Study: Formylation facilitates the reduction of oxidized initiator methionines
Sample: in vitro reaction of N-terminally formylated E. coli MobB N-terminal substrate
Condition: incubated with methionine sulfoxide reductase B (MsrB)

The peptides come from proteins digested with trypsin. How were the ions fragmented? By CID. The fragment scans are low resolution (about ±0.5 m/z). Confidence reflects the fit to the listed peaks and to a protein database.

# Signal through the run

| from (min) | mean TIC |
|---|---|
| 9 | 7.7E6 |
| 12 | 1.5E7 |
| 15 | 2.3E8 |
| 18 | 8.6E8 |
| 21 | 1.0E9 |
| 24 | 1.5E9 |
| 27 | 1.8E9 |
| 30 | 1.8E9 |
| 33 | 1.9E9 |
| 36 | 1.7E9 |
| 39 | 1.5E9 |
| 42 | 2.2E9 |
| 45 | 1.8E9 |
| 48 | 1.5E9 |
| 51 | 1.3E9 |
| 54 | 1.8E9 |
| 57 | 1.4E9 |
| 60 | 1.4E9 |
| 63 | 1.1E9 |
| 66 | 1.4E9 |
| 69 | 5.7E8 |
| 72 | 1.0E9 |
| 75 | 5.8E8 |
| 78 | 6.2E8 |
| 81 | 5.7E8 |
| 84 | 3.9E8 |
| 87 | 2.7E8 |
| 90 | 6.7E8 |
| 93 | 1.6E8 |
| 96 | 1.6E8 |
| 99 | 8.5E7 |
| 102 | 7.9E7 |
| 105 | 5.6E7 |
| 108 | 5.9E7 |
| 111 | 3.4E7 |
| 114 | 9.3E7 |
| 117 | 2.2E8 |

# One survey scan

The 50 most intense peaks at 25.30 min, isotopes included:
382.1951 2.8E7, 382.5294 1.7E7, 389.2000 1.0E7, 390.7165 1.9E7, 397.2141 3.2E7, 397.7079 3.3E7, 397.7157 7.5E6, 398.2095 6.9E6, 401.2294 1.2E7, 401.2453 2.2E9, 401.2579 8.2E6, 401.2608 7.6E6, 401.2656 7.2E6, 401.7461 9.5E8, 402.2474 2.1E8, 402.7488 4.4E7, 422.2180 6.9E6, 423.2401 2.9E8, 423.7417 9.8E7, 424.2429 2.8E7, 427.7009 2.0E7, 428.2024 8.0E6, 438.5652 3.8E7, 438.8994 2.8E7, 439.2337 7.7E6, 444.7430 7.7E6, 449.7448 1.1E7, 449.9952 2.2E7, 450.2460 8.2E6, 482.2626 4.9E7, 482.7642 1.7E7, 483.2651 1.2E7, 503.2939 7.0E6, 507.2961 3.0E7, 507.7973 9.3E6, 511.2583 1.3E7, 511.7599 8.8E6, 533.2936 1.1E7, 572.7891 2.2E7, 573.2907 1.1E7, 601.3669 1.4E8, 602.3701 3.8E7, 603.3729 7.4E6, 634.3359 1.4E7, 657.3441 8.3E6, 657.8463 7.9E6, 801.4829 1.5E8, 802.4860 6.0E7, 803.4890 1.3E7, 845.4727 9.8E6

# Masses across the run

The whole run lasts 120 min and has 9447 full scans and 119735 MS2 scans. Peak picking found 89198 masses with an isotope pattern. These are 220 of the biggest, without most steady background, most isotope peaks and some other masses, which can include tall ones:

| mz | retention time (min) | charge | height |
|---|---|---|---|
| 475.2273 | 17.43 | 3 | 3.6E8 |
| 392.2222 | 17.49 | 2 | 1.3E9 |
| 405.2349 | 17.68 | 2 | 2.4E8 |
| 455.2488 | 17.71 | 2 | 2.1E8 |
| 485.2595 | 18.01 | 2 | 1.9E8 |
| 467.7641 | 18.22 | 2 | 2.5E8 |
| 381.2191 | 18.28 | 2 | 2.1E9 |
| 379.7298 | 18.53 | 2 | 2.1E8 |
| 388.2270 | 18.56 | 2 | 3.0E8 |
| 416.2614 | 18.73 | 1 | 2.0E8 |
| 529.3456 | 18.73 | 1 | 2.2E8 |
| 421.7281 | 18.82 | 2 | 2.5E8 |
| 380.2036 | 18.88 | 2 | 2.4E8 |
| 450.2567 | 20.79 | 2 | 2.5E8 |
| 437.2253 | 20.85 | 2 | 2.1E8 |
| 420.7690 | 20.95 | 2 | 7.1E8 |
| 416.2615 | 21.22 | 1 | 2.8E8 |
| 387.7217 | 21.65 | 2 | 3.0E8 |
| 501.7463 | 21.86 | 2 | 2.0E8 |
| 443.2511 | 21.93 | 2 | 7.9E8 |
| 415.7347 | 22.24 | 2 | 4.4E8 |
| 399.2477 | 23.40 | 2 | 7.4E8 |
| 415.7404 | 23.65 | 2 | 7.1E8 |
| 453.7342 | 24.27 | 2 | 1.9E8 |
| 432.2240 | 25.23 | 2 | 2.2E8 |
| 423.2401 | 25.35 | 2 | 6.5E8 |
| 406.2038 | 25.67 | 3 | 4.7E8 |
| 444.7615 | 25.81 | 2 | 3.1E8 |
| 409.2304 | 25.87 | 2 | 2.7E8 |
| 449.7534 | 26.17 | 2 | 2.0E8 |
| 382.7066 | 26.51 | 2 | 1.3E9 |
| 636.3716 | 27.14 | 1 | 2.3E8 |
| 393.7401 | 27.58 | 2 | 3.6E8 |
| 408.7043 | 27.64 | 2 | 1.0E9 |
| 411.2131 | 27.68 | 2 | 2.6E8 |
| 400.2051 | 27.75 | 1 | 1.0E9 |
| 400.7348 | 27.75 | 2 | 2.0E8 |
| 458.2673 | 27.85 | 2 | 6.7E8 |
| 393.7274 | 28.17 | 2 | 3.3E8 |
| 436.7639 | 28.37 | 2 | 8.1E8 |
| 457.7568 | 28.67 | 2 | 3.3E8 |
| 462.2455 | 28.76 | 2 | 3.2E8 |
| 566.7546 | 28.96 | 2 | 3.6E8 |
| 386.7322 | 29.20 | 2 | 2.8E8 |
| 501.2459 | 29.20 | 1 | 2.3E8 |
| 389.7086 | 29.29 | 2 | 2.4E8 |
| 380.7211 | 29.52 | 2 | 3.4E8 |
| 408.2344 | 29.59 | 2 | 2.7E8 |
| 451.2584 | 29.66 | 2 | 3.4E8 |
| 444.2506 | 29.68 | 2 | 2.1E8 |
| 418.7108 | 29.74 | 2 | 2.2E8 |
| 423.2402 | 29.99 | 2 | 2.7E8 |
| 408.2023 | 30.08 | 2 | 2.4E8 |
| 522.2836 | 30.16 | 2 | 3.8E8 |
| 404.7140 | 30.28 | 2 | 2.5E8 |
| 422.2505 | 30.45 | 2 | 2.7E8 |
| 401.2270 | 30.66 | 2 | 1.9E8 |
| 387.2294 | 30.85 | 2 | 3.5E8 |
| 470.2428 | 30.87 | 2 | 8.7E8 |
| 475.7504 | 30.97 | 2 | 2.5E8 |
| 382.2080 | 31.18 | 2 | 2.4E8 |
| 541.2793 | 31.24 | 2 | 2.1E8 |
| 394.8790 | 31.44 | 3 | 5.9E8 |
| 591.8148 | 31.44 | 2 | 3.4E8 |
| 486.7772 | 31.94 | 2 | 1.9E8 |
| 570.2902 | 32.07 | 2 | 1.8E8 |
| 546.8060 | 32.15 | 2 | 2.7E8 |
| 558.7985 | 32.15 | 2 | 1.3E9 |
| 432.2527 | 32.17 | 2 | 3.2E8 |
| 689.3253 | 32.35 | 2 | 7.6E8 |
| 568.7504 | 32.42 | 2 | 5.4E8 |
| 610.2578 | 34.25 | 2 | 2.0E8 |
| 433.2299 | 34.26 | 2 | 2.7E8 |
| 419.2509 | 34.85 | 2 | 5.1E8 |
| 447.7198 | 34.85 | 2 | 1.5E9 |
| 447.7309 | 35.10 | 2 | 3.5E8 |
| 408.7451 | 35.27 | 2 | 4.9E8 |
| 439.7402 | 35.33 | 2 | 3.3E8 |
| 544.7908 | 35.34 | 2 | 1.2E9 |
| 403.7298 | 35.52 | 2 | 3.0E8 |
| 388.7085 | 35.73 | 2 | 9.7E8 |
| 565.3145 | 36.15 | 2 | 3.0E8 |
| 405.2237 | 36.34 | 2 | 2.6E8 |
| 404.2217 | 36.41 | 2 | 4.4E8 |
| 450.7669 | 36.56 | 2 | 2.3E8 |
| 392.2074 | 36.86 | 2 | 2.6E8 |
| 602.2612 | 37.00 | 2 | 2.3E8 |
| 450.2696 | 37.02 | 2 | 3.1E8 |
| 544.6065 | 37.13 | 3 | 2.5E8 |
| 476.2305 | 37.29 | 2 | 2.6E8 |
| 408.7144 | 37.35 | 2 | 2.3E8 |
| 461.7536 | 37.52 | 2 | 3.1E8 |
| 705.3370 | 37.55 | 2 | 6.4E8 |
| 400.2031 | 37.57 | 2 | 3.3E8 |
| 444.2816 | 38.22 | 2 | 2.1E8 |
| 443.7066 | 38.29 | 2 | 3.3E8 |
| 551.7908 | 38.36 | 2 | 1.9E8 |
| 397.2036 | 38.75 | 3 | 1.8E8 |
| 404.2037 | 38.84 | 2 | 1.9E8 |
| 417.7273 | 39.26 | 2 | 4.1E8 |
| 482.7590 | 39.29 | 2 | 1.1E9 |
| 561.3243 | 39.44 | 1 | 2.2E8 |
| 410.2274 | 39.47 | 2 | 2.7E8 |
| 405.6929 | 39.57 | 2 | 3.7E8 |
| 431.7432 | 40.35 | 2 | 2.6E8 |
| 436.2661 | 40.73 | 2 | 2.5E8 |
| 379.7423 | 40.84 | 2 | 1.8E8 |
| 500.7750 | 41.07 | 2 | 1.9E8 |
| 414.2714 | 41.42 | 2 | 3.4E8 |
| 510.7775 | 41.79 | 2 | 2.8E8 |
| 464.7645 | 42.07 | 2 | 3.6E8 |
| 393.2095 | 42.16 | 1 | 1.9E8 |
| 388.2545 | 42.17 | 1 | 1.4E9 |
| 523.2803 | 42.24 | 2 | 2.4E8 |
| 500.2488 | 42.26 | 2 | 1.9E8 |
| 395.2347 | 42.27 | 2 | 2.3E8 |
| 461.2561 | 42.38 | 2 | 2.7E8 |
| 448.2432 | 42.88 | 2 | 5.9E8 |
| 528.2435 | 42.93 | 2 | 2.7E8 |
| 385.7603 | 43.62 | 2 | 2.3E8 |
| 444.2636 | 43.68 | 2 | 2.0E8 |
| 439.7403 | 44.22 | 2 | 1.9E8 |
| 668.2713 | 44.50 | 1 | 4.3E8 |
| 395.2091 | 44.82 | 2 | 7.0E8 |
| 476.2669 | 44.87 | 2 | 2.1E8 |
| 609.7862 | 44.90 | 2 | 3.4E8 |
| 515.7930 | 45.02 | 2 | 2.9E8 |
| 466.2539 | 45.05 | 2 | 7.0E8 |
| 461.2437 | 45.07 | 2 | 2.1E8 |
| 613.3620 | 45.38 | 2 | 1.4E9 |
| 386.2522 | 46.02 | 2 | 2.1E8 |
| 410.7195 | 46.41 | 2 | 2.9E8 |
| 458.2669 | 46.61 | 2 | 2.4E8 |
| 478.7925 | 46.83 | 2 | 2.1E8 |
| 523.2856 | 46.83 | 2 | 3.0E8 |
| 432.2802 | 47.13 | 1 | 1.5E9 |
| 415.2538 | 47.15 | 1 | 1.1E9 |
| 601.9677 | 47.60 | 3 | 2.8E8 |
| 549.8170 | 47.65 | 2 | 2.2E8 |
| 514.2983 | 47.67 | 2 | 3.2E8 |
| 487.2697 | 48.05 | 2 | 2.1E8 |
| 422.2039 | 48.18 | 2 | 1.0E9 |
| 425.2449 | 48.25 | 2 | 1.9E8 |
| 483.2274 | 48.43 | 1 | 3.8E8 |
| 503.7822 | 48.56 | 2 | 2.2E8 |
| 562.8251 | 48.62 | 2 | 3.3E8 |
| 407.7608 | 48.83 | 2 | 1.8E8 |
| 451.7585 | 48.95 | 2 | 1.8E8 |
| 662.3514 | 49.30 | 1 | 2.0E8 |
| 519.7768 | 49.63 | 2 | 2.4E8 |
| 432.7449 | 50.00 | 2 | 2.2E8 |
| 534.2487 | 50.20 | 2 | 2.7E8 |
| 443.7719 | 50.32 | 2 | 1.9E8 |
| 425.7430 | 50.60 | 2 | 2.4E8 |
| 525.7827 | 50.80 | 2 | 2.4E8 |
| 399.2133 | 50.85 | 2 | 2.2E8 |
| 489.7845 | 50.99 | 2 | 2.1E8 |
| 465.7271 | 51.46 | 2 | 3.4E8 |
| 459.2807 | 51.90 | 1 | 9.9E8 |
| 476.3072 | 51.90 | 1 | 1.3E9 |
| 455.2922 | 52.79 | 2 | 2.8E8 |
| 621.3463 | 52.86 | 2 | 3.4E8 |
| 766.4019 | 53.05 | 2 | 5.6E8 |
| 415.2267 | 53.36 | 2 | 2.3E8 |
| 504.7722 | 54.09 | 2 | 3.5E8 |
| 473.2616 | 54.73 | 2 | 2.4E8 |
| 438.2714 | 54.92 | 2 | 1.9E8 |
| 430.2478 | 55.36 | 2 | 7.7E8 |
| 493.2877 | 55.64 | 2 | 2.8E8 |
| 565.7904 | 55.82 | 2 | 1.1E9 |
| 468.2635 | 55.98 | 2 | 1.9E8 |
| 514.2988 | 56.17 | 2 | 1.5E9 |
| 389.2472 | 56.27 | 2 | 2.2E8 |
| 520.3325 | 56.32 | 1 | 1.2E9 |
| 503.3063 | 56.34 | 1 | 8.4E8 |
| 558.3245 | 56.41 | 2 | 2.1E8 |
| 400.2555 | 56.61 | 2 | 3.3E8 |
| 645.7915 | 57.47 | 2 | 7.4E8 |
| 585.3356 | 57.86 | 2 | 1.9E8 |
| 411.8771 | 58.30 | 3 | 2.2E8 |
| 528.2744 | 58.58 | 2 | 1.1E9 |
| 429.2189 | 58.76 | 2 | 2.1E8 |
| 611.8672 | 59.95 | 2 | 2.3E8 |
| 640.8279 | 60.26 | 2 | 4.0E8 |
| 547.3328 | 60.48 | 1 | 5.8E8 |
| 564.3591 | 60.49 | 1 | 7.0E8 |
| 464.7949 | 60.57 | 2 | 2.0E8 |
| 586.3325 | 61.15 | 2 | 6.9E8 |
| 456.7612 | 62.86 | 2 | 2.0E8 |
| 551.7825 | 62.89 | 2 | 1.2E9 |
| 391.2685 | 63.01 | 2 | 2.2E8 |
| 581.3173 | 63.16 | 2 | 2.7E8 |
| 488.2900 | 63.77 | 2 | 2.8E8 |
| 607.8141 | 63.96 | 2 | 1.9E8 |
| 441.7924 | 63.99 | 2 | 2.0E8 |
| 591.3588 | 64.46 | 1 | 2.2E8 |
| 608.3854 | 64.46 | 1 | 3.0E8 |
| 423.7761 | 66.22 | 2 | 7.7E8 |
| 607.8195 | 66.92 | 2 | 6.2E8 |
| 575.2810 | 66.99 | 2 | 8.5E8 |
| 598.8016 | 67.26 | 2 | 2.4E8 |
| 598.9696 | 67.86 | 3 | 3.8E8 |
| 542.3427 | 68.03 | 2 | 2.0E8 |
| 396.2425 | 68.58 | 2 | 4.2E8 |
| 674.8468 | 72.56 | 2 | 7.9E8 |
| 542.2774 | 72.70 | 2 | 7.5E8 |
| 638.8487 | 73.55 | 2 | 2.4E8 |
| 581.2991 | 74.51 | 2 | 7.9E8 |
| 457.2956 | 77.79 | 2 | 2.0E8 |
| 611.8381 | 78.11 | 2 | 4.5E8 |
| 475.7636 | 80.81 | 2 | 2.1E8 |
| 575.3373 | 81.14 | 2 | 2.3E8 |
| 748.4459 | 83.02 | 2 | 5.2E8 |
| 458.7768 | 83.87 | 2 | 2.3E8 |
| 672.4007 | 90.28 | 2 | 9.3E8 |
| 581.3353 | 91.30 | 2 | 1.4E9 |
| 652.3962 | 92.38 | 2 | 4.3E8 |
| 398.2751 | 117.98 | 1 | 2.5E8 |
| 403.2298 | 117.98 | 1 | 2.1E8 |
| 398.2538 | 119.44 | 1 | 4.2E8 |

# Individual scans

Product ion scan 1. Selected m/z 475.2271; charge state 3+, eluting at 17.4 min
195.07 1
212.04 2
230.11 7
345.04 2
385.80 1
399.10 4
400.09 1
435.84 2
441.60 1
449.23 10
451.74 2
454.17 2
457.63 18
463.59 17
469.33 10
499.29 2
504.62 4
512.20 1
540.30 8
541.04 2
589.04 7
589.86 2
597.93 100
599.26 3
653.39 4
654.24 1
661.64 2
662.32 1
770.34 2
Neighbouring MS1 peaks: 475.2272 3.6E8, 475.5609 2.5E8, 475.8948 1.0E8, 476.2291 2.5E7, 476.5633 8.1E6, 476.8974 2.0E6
Matches:
- TQDATHGNSLSHR (0.99)
Matched peaks:
y5	599.26
y7 +GN	770.34
y8^2 +H	454.17
y10^2 +AT	540.30
y11^2 +D	597.93
b2 +TQ	230.11
parent-18^3	469.33

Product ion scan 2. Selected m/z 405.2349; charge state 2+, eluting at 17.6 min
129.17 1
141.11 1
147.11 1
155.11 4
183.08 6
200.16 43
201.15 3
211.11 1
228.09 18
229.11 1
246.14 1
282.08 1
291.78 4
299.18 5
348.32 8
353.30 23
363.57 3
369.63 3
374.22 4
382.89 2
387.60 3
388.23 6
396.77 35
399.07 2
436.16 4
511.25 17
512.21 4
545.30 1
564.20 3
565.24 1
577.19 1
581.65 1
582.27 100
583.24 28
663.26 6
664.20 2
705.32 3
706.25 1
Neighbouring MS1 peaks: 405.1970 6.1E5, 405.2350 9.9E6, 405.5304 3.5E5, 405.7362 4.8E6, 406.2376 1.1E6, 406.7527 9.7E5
Matches:
- NIAHQVK (0.99)
Matched peaks:
y2 +VK	246.14
y3 +Q	374.22
y4 +H	511.25
y5 +A	582.27
y5^2	291.78
y6^2 +I	348.32
b2 +NI	228.09
b3 +A	299.18
b4 +H	436.16
b5 +Q	564.20
b6 +V	663.26
a2	200.16
y4 13C	512.21
y5 13C	583.24
b6 13C	664.20

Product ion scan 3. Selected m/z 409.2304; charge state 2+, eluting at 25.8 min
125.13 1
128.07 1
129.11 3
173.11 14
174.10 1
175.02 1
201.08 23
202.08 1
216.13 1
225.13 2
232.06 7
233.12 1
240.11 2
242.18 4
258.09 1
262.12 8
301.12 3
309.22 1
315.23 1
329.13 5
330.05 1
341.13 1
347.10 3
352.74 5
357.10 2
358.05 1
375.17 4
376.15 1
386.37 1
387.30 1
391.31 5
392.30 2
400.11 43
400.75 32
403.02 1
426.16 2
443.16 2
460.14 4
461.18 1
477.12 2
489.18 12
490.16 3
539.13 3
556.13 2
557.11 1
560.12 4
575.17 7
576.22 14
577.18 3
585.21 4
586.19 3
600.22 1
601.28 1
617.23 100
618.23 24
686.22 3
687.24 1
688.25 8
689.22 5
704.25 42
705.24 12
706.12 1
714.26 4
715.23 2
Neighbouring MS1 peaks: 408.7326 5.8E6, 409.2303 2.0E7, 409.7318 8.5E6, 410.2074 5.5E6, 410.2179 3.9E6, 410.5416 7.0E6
Matches:
- ISGANLSR (0.99)
Matched peaks:
y2 +SR	262.12
y3 +L	375.17
y4 +N	489.18
y6 +GA	617.23
y7 +S	704.25
y7^2	352.74
b2 +IS	201.08
b4 +GA	329.13
b5 +N	443.16
y7-18	686.22
b3-18	240.11
b5-17	426.16
b6-17	539.13
a2	173.11
a4	301.12
parent-18^2	400.11
y3 13C	376.15
y4 13C	490.16
y6 13C	618.23
y7 13C	705.24

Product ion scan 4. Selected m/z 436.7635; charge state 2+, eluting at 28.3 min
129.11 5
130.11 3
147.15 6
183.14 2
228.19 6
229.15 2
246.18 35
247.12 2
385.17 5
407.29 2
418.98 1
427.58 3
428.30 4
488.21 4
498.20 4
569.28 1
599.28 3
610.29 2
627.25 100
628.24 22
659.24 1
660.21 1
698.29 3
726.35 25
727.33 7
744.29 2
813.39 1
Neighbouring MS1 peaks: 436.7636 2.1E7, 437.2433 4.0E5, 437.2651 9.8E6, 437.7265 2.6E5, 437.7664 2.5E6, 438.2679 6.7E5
Matches:
- RVEIEVK (0.99)
Matched peaks:
y1 +K	147.15
y2 +V	246.18
y4 +IE	488.21
b3 +RVE	385.17
b4 +I	498.20
b5 +E	627.25
b6 +V	726.35
b5-17	610.29
b5 13C	628.24
b6 13C	727.33

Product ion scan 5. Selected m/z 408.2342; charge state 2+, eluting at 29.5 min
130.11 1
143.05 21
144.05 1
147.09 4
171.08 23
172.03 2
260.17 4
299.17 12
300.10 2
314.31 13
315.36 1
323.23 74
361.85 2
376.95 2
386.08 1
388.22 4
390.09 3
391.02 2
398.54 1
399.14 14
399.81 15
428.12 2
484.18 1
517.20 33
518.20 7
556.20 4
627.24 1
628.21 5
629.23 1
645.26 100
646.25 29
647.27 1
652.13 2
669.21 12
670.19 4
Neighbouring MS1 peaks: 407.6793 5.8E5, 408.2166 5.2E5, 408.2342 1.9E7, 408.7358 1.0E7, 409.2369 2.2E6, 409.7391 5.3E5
Matches:
- GIQEQLK (0.98)
Matched peaks:
y1 +K	147.09
y2 +L	260.17
y3 +Q	388.22
y4 +E	517.20
y5 +Q	645.26
y5^2	323.23
b2 +GI	171.08
b3 +Q	299.17
b4 +E	428.12
b5 +Q	556.20
b6 +L	669.21
y5-17	628.21
y5-18^2	314.31
a2	143.05
parent-18^2	399.14
y4 13C	518.20
y5-17 13C	629.23
y5 13C	646.25
b6 13C	670.19

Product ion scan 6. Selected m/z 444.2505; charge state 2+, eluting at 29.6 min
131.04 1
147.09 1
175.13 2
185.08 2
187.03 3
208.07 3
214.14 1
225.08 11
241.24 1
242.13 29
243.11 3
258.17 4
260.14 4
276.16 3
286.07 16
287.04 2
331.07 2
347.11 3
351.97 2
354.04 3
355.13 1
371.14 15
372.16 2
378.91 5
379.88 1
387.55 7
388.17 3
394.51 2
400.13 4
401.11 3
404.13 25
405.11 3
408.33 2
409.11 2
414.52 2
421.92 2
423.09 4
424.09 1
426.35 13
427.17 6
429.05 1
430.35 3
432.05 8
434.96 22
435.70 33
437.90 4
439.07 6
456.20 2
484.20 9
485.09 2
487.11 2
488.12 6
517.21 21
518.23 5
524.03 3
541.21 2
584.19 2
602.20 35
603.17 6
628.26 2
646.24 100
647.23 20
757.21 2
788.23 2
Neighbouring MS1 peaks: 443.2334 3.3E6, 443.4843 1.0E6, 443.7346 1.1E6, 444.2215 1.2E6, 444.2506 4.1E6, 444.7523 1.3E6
Matches:
- LQELGATR (0.99)
Matched peaks:
y1 +R	175.13
y2 +T	276.16
y3 +A	347.11
y4 +G	404.13
y5 +L	517.21
y6 +E	646.24
b2 +LQ	242.13
b3 +E	371.14
b4 +L	484.20
y2-18	258.17
y6-18	628.26
b2-17	225.08
b3-17	354.04
parent-18^2	434.96
b3 13C	372.16
y4 13C	405.11
b4 13C	485.09
y5 13C	518.23
y6 13C	647.23

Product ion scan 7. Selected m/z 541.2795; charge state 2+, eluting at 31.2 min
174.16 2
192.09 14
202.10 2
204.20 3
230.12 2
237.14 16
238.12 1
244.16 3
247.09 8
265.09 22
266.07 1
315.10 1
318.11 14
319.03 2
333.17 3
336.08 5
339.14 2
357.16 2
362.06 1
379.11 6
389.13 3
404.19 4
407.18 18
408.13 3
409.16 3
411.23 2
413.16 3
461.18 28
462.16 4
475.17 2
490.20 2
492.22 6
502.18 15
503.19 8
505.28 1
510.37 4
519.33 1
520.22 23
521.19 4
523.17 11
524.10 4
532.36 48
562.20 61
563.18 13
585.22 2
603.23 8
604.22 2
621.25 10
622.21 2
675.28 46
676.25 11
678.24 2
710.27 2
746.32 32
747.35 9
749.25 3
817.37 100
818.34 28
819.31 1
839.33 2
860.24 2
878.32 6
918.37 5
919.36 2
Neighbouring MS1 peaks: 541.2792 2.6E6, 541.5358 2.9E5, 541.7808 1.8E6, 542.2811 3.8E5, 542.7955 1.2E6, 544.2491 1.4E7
Matches:
- YTAAITGAEGK (0.99)
Matched peaks:
y2 +GK	204.20
y3 +E	333.17
y4 +A	404.19
y5 +G	461.18
y6 +T	562.20
y7 +I	675.28
y8 +A	746.32
y9 +A	817.37
b2 +YT	265.09
b3 +A	336.08
b4 +A	407.18
b5 +I	520.22
b6 +T	621.25
b7 +G	678.24
b8 +A	749.25
b9 +E	878.32
b2-18	247.09
b3-18	318.11
b4-18	389.13
b5-18	502.18
b6-18	603.23
a2	237.14
a4	379.11
a5	492.22
parent-18^2	532.36
b4 13C	408.13
y5 13C	462.16
b5 13C	521.19
y6 13C	563.18
b6-18 13C	604.22
b6 13C	622.21
y7 13C	676.25
y8 13C	747.35
y9 13C	818.34

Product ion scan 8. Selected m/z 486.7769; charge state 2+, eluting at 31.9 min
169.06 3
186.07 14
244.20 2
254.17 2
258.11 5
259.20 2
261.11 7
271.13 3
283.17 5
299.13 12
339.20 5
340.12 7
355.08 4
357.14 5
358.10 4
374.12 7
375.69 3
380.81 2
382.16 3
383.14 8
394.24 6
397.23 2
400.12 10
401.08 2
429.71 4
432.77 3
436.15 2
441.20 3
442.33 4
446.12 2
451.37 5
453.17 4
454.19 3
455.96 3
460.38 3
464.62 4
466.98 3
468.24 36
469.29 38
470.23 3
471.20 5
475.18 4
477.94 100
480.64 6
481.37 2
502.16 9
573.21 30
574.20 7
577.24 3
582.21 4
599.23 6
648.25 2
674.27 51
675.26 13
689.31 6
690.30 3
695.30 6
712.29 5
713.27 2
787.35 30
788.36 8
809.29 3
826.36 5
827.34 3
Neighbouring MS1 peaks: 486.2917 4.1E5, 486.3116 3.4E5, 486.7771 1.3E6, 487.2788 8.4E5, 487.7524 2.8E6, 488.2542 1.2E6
Matches:
- ANLTAQINK (0.99)
Matched peaks:
y2 +NK	261.11
y3 +I	374.12
y4 +Q	502.16
y5 +A	573.21
y6 +T	674.27
y7 +L	787.35
b2 +AN	186.07
b3 +L	299.13
b4 +T	400.12
b5 +A	471.20
b6 +Q	599.23
b7 +I	712.29
b8 +N	826.36
y3-17	357.14
b2-17	169.06
b4-18	382.16
b4-17	383.14
b5-18	453.17
b6-17	582.21
b7-17	695.30
b8-17	809.29
a3	271.13
parent-18^2	477.94
b4 13C	401.08
y5 13C	574.20
y6 13C	675.26
b7 13C	713.27
y7 13C	788.36

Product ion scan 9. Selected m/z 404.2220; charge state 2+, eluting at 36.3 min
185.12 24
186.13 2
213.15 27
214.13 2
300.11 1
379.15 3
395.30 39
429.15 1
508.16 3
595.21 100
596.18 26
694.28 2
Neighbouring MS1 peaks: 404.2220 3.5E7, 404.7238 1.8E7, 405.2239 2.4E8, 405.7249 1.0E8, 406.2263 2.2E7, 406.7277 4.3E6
Matches:
- IVSEFGR (0.99)
Matched peaks:
y3 +FGR	379.15
y4 +E	508.16
y5 +S	595.21
y6 +V	694.28
b2 +IV	213.15
b3 +S	300.11
b4 +E	429.15
a2	185.12
parent-18^2	395.30
y5 13C	596.18

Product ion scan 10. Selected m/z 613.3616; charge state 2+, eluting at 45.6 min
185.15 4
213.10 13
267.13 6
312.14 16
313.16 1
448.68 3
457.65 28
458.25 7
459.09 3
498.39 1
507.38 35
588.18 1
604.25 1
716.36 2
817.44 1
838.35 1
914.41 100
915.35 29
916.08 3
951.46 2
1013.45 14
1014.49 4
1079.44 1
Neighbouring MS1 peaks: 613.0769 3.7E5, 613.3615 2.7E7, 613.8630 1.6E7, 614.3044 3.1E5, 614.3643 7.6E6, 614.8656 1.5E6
Matches:
- VLVPTQEAIQK (0.99)
Matched peaks:
y8	914.41
y8^2	457.65
y9 +V	1013.45
y9^2	507.38
b2 +VL	213.10
b3 +V	312.14
b8	838.35
b9 +I	951.46
b10 +Q	1079.44
y8-18^2	448.68
a2	185.15
y8 13C	915.35
y9 13C	1014.49

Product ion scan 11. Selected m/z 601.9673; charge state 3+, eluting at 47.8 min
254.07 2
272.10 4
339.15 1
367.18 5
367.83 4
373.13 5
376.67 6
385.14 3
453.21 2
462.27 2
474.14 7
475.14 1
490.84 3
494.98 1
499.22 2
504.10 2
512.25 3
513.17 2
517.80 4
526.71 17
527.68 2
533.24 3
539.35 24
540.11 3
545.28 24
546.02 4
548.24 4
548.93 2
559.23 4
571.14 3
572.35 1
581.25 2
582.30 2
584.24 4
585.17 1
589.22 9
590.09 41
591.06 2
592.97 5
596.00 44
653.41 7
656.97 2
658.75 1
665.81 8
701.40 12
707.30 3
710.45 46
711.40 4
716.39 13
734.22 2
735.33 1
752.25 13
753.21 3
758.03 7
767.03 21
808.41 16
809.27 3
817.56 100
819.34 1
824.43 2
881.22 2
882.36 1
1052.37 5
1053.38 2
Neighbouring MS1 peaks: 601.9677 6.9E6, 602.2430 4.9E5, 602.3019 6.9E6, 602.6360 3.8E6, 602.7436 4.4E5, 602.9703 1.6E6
Matches:
- GITINTSHVEYDTPTR (0.99)
Matched peaks:
y3 +PTR	373.13
y4 +T	474.14
y5 +D	589.22
y6 +Y	752.25
y6^2	376.67
y7 +E	881.22
y8^2 +V	490.84
y9^2 +H	559.23
y11^2 +TS	653.41
y12^2 +N	710.45
y13^2 +I	767.03
y14^2 +T	817.56
y14^3	545.28
b3 +GIT	272.10
b4 +I	385.14
b5 +N	499.22
b8 +TSH	824.43
b10 +VE	1052.37
b10^2	526.71
b12^2 +YD	665.81
b13^2 +T	716.39
y5-18	571.14
y12-18^2	701.40
y14-18^2	808.41
y14-18^3	539.35
b3-18	254.07
b4-18	367.18
parent-18^3	596.00
y4 13C	475.14
y6 13C	753.21
y7 13C	882.36
b10 13C	1053.38

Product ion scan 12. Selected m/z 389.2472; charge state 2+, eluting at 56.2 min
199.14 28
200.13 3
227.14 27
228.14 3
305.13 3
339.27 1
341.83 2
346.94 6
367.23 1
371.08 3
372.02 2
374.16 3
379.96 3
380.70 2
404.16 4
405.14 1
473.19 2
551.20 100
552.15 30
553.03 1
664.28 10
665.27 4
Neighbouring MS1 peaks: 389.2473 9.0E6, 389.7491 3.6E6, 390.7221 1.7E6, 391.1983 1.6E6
Matches:
- ILFVGTK (0.95)
Matched peaks:
y3 +GTK	305.13
y4 +V	404.16
y5 +F	551.20
y6 +L	664.28
b2 +IL	227.14
b3 +F	374.16
b4 +V	473.19
a2	199.14
y4 13C	405.14
y5 13C	552.15
y6 13C	665.27

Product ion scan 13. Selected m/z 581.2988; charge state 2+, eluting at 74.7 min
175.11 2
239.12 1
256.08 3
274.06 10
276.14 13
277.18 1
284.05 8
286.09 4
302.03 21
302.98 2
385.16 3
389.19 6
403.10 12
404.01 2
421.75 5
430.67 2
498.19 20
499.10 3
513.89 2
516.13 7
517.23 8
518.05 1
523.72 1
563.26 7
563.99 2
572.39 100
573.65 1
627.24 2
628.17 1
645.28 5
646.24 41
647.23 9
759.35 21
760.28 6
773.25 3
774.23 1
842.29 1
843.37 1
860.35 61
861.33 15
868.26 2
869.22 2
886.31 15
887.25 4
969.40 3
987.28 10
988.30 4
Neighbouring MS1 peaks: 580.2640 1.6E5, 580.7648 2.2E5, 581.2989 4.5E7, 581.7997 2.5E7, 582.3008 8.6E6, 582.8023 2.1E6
Matches:
- DWTIEQITR (0.99)
Matched peaks:
y2 +TR	276.14
y3 +I	389.19
y4 +Q	517.23
y5 +E	646.24
y6 +I	759.35
y7 +T	860.35
b2 +DW	302.03
b3 +T	403.10
b4 +I	516.13
b5 +E	645.28
b6 +Q	773.25
b7 +I	886.31
b8 +T	987.28
y7-18^2	421.75
b2-18	284.05
b3-18	385.16
b4-18	498.19
b5-18	627.24
b8-18	969.40
a2	274.06
parent-18^2	572.39
b3 13C	404.01
b4-18 13C	499.10
y4 13C	518.05
y5 13C	647.23
y6 13C	760.28
b6 13C	774.23
y7 13C	861.33
b7 13C	887.25
b8 13C	988.30

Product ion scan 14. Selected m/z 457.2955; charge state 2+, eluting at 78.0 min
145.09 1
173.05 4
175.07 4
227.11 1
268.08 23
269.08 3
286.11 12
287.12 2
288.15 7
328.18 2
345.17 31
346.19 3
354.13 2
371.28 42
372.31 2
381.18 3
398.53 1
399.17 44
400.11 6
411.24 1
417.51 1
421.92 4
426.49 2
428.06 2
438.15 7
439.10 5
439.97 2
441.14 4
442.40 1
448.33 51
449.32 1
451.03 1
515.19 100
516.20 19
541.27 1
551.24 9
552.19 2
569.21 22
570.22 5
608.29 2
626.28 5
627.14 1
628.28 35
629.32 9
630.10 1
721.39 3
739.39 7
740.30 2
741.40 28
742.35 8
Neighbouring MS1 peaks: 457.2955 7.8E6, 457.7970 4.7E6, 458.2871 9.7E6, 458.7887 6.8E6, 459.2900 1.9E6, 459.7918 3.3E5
Matches:
- ATLLGLGLR (0.99)
Matched peaks:
y1 +R	175.07
y2 +L	288.15
y3 +G	345.17
y5 +GL	515.19
y6 +L	628.28
y7 +L	741.40
y7^2	371.28
b2 +AT	173.05
b3 +L	286.11
b4 +L	399.17
b6 +GL	569.21
b7 +G	626.28
b8 +L	739.39
y3-17	328.18
y4-17	441.14
b3-18	268.08
b4-18	381.18
b5-18	438.15
b6-18	551.24
b7-18	608.29
b8-18	721.39
parent-18^2	448.33
b4 13C	400.11
y5 13C	516.20
b6-18 13C	552.19
b6 13C	570.22
b7 13C	627.14
y6 13C	629.32
b8 13C	740.30
y7 13C	742.35

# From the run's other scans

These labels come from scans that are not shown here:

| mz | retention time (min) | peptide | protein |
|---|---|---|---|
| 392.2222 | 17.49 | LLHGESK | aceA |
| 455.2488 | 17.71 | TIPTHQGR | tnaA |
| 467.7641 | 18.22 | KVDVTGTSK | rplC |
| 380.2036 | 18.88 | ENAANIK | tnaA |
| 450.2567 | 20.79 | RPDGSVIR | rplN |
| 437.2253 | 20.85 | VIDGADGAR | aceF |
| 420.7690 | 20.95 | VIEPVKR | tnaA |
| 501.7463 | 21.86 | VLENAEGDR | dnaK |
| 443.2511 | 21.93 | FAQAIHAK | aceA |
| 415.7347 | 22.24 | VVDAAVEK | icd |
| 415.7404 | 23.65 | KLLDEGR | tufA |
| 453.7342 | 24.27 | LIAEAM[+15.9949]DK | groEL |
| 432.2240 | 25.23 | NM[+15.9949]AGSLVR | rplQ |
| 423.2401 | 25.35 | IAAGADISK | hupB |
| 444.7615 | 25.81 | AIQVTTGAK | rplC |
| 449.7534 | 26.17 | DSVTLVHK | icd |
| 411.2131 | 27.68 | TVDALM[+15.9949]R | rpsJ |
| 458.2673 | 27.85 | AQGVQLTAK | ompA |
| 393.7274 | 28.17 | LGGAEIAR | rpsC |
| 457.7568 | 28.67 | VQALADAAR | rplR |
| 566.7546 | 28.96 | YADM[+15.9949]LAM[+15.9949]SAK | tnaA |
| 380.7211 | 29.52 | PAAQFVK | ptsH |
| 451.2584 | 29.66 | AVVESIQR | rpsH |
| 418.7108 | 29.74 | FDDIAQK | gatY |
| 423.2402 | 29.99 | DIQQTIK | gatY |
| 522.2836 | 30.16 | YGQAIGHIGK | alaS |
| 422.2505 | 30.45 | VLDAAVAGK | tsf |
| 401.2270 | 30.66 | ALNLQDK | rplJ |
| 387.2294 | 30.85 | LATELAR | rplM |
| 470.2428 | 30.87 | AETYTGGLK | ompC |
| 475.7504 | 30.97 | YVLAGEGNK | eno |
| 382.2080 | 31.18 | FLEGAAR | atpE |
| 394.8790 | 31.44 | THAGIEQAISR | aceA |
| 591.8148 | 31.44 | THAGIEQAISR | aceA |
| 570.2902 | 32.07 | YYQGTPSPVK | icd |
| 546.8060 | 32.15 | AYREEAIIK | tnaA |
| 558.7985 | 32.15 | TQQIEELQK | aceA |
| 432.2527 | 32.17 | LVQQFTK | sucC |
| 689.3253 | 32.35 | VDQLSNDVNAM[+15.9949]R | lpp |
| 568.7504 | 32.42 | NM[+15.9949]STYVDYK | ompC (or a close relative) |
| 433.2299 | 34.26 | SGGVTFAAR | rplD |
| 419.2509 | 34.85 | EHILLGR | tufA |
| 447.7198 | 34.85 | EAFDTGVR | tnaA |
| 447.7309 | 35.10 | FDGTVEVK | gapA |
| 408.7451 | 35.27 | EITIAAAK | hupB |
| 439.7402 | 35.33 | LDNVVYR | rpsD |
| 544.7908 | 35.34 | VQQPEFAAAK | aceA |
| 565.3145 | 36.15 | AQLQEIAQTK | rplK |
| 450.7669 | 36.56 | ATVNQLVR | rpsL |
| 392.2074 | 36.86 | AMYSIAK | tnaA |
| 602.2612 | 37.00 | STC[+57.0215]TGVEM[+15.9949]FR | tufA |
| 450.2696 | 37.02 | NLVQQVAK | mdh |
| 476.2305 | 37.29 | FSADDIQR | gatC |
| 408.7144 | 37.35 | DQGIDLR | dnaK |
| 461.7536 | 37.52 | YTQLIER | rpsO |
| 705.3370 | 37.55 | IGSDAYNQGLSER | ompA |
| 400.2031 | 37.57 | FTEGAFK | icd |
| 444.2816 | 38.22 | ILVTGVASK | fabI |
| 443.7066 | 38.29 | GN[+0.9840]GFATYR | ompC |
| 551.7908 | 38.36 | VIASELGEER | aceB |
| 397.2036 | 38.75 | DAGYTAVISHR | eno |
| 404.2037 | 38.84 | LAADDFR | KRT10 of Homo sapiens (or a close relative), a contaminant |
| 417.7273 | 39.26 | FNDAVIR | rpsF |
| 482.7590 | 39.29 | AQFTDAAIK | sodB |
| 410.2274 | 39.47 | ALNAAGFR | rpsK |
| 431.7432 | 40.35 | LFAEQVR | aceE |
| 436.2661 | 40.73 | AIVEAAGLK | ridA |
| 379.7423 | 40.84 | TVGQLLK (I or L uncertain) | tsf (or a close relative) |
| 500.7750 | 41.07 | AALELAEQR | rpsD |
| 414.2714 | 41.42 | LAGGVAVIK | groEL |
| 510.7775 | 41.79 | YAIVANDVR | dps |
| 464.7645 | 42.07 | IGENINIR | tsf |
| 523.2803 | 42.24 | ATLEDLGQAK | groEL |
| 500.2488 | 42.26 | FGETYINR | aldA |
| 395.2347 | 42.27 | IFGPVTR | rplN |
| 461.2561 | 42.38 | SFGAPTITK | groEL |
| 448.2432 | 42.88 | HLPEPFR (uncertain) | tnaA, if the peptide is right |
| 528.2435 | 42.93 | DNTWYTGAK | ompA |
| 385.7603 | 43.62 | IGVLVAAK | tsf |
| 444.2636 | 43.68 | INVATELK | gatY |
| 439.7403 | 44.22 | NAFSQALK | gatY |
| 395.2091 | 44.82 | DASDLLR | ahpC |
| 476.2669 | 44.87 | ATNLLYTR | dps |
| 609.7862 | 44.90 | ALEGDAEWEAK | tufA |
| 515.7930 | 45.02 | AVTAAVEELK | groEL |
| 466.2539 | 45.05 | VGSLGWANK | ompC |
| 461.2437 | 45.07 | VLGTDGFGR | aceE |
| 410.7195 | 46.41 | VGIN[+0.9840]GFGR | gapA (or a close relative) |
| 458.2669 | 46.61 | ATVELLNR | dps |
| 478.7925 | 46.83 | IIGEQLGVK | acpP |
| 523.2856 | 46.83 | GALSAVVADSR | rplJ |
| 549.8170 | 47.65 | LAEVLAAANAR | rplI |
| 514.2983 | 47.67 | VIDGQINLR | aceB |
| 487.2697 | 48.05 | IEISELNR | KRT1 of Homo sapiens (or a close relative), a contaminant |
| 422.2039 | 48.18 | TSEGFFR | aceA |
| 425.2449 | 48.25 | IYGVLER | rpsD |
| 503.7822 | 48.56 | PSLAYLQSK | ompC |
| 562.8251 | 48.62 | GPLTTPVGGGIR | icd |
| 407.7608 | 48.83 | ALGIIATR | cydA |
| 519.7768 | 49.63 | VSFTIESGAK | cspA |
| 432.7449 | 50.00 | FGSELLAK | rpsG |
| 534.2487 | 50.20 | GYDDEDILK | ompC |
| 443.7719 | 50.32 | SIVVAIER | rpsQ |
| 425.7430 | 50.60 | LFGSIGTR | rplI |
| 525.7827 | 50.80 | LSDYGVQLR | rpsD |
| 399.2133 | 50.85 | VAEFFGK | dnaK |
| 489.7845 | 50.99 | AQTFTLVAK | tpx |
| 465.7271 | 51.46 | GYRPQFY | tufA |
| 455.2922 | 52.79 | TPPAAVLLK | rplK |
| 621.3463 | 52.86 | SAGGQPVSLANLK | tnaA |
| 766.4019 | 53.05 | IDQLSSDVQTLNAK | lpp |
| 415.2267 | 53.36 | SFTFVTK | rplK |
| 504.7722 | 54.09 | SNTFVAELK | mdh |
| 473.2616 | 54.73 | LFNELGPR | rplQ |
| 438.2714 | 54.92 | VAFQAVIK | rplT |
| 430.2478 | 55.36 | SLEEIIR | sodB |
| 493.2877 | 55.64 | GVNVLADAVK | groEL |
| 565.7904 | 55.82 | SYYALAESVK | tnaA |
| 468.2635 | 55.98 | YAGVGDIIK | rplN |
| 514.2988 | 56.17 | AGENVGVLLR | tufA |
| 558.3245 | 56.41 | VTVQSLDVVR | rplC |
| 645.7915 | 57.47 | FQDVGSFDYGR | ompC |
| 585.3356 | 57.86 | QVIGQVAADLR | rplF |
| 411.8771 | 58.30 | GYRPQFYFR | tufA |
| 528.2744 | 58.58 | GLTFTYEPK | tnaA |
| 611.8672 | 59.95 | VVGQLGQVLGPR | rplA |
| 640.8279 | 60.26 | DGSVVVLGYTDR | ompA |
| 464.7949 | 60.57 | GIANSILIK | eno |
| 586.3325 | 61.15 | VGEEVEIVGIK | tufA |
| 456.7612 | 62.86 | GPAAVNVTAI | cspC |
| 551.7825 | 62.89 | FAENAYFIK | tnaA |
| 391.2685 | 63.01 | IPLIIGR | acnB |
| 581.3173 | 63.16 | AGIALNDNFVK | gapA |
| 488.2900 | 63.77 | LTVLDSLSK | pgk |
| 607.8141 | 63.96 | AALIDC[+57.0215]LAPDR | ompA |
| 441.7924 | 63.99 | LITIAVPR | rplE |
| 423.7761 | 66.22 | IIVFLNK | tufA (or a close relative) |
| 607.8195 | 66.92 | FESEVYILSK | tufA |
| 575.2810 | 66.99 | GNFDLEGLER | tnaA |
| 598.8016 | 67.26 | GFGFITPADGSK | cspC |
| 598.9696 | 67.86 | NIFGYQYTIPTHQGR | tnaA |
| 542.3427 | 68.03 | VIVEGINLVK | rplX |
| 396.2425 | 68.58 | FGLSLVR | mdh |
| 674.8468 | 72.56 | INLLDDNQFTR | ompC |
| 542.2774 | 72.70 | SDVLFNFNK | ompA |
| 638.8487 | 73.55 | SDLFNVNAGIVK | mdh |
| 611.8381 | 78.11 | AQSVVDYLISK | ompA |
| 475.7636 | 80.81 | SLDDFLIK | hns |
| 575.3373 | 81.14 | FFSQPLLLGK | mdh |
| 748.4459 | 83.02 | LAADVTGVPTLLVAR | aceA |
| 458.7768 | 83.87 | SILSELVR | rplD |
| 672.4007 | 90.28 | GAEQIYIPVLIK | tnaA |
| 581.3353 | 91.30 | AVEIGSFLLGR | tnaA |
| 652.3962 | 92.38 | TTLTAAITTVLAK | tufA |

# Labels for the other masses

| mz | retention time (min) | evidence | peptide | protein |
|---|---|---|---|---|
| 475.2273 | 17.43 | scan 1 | TQDATHGNSLSHR | rplC |
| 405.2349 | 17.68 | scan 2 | NIAHQVK | aceE |
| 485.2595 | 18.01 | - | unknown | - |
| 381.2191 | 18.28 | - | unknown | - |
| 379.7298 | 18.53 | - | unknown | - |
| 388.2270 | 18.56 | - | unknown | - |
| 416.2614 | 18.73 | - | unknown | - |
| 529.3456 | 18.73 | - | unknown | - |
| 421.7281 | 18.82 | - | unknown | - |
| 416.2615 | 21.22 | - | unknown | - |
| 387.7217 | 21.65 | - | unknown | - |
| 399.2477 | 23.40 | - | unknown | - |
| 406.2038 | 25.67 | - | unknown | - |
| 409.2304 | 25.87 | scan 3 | ISGANLSR | aceF |
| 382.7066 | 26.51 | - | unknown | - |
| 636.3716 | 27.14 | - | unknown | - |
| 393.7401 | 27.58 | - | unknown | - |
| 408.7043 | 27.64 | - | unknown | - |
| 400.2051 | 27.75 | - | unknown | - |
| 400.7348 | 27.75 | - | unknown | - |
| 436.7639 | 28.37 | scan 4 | RVEIEVK | ompA |
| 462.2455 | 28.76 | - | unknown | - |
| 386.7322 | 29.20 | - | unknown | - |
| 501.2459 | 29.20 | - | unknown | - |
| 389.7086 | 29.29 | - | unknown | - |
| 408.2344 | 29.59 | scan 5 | GIQEQLK | fusA |
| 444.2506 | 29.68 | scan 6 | LQELGATR | rplR |
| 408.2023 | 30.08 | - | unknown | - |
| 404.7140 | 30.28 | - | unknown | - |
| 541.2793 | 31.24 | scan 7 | YTAAITGAEGK | rpsF |
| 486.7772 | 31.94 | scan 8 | ANLTAQINK | rpsT |
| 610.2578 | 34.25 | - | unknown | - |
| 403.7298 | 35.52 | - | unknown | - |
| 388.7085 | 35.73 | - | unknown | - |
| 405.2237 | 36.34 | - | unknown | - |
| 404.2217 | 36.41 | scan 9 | IVSEFGR | rpsO |
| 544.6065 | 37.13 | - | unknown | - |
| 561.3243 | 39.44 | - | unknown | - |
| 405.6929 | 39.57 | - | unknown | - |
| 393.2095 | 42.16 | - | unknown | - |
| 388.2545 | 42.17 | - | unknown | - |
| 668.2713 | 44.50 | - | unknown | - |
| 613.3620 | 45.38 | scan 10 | VLVPTQEAIQK | aceA |
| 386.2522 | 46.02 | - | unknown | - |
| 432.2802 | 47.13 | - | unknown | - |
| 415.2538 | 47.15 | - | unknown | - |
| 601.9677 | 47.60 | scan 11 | GITINTSHVEYDTPTR | tufA |
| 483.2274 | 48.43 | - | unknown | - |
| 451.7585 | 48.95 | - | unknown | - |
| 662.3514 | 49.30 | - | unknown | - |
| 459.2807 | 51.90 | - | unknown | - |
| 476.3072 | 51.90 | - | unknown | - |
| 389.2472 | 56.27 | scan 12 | ILFVGTK | rpsB |
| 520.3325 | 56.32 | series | likely an ethoxylated polymer, in a series with steps of C2H4O | - |
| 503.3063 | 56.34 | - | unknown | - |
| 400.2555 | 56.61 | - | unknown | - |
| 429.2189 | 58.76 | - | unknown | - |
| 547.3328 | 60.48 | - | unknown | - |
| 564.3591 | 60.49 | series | likely an ethoxylated polymer, in a series with steps of C2H4O | - |
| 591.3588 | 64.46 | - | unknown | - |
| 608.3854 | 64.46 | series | likely an ethoxylated polymer, in a series with steps of C2H4O | - |
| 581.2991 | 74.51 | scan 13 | DWTIEQITR | tnaA |
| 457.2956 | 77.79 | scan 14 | ATLLGLGLR | rpmD |
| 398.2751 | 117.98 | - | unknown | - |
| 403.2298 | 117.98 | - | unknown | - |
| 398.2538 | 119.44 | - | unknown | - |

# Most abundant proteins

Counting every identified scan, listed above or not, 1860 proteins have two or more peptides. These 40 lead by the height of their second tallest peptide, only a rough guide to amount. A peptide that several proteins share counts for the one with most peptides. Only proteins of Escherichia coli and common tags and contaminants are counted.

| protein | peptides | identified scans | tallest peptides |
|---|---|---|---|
| Elongation factor Tu (tufA, P0A6N3) | 58 | 359 | 2.2E9 1.5E9 7.7E8 |
| Tryptophanase (tnaA, P0A853) | 84 | 483 | 1.5E9 1.4E9 1.2E9 |
| Isocitrate lyase (aceA, P0A9G6) | 67 | 288 | 1.4E9 1.3E9 1.3E9 |
| Outer membrane porin C (ompC, P06996) | 64 | 234 | 8.7E8 7.9E8 7.4E8 |
| Superoxide dismutase [Fe] (sodB, P0AGD5) | 33 | 142 | 1.1E9 7.7E8 1.0E8 |
| Outer membrane protein A (ompA, P0A911) | 38 | 149 | 8.1E8 7.5E8 6.7E8 |
| Major outer membrane lipoprotein Lpp (lpp, P69778) | 11 | 57 | 7.6E8 5.6E8 1.4E8 |
| DNA-binding protein HU-beta (hupB, P0ACF6) | 5 | 17 | 6.5E8 4.9E8 1.1E7 |
| Malate dehydrogenase (mdh, P61891) | 26 | 91 | 4.2E8 3.5E8 3.1E8 |
| Isocitrate dehydrogenase [NADP] (icd, P08200) | 31 | 125 | 4.4E8 3.3E8 3.3E8 |
| Small ribosomal subunit protein uS4 (rpsD, P0A7W0) | 18 | 36 | 6.7E8 3.3E8 2.4E8 |
| Glyceraldehyde-3-phosphate dehydrogenase A (gapA, P0A9B4) | 32 | 93 | 3.5E8 3.2E8 2.9E8 |
| Large ribosomal subunit protein uL3 (rplC, P60440) | 15 | 38 | 3.6E8 3.1E8 2.5E8 |
| Small ribosomal subunit protein uS15 (rpsO, P0ADZ4) | 5 | 9 | 4.4E8 3.1E8 7.6E7 |
| Chaperonin GroEL (groEL, P0A6F7) | 42 | 189 | 3.4E8 2.9E8 2.8E8 |
| Elongation factor Ts (tsf, P0A6P3) | 26 | 66 | 3.6E8 2.9E8 2.7E8 |
| Large ribosomal subunit protein uL11 (rplK, P0A7J9) | 7 | 27 | 3.0E8 2.8E8 2.3E8 |
| Pyruvate dehydrogenase E1 component (aceE, P0AFG9) | 73 | 170 | 2.6E8 2.4E8 2.1E8 |
| DNA protection during starvation protein (dps, P0ABT3) | 17 | 47 | 2.8E8 2.4E8 2.1E8 |
| Large ribosomal subunit protein uL4 (rplD, P60725) | 15 | 34 | 2.7E8 2.3E8 1.5E8 |
| Large ribosomal subunit protein uL14 (rplN, P0ADY5) | 8 | 19 | 2.5E8 2.3E8 1.9E8 |
| Chaperone protein DnaK (dnaK, P0A6Z0) | 58 | 148 | 2.3E8 2.2E8 2.0E8 |
| Large ribosomal subunit protein bL9 (rplI, P0A7R3) | 13 | 54 | 2.4E8 2.2E8 1.4E8 |
| D-tagatose-1,6-bisphosphate aldolase subunit GatY (gatY, P0C8J6) | 22 | 48 | 2.7E8 2.2E8 2.0E8 |
| Large ribosomal subunit protein bL17 (rplQ, P0AG46) | 7 | 25 | 2.4E8 2.2E8 8.9E7 |
| Dihydrolipoyllysine-residue acetyltransferase component of pyruvate dehydrogenase complex (aceF, P06959) | 40 | 104 | 2.7E8 2.1E8 1.2E8 |
| Small ribosomal subunit protein bS6 (rpsF, P0A4D1) | 8 | 20 | 4.1E8 2.1E8 4.1E7 |
| Large ribosomal subunit protein uL18 (rplR, P0C020) | 5 | 9 | 3.3E8 2.1E8 9.3E7 |
| Enolase (eno, P0A6Q1) | 29 | 99 | 2.5E8 2.0E8 1.8E8 |
| Cold shock-like protein CspC (cspC, P0A9Y8) | 9 | 24 | 2.4E8 2.0E8 1.9E7 |
| Malate synthase A (aceB, P08997) | 42 | 104 | 3.2E8 1.9E8 1.0E8 |
| Large ribosomal subunit protein uL10 (rplJ, P0A7J5) | 13 | 39 | 3.0E8 1.9E8 9.4E7 |
| Large ribosomal subunit protein bL20 (rplT, P0A7L5) | 10 | 20 | 2.1E8 1.9E8 1.1E8 |
| Lactaldehyde dehydrogenase (aldA, P25553) | 40 | 123 | 1.9E8 1.8E8 1.8E8 |
| Succinate--CoA ligase [ADP-forming] subunit beta (sucC, P0A838) | 31 | 92 | 3.2E8 1.8E8 1.3E8 |
| Phosphoglycerate kinase (pgk, Q8XD03) | 42 | 89 | 2.8E8 1.8E8 1.6E8 |
| Transaldolase B (talB, P0A871) | 26 | 73 | 1.8E8 1.8E8 1.1E8 |
| Elongation factor G (fusA, P0A6N0) | 51 | 146 | 2.7E8 1.7E8 1.4E8 |
| Alkyl hydroperoxide reductase C (ahpC, P0AE10) | 27 | 91 | 7.0E8 1.7E8 1.3E8 |
| Large ribosomal subunit protein uL1 (rplA, P0A7L2) | 21 | 62 | 2.3E8 1.7E8 1.2E8 |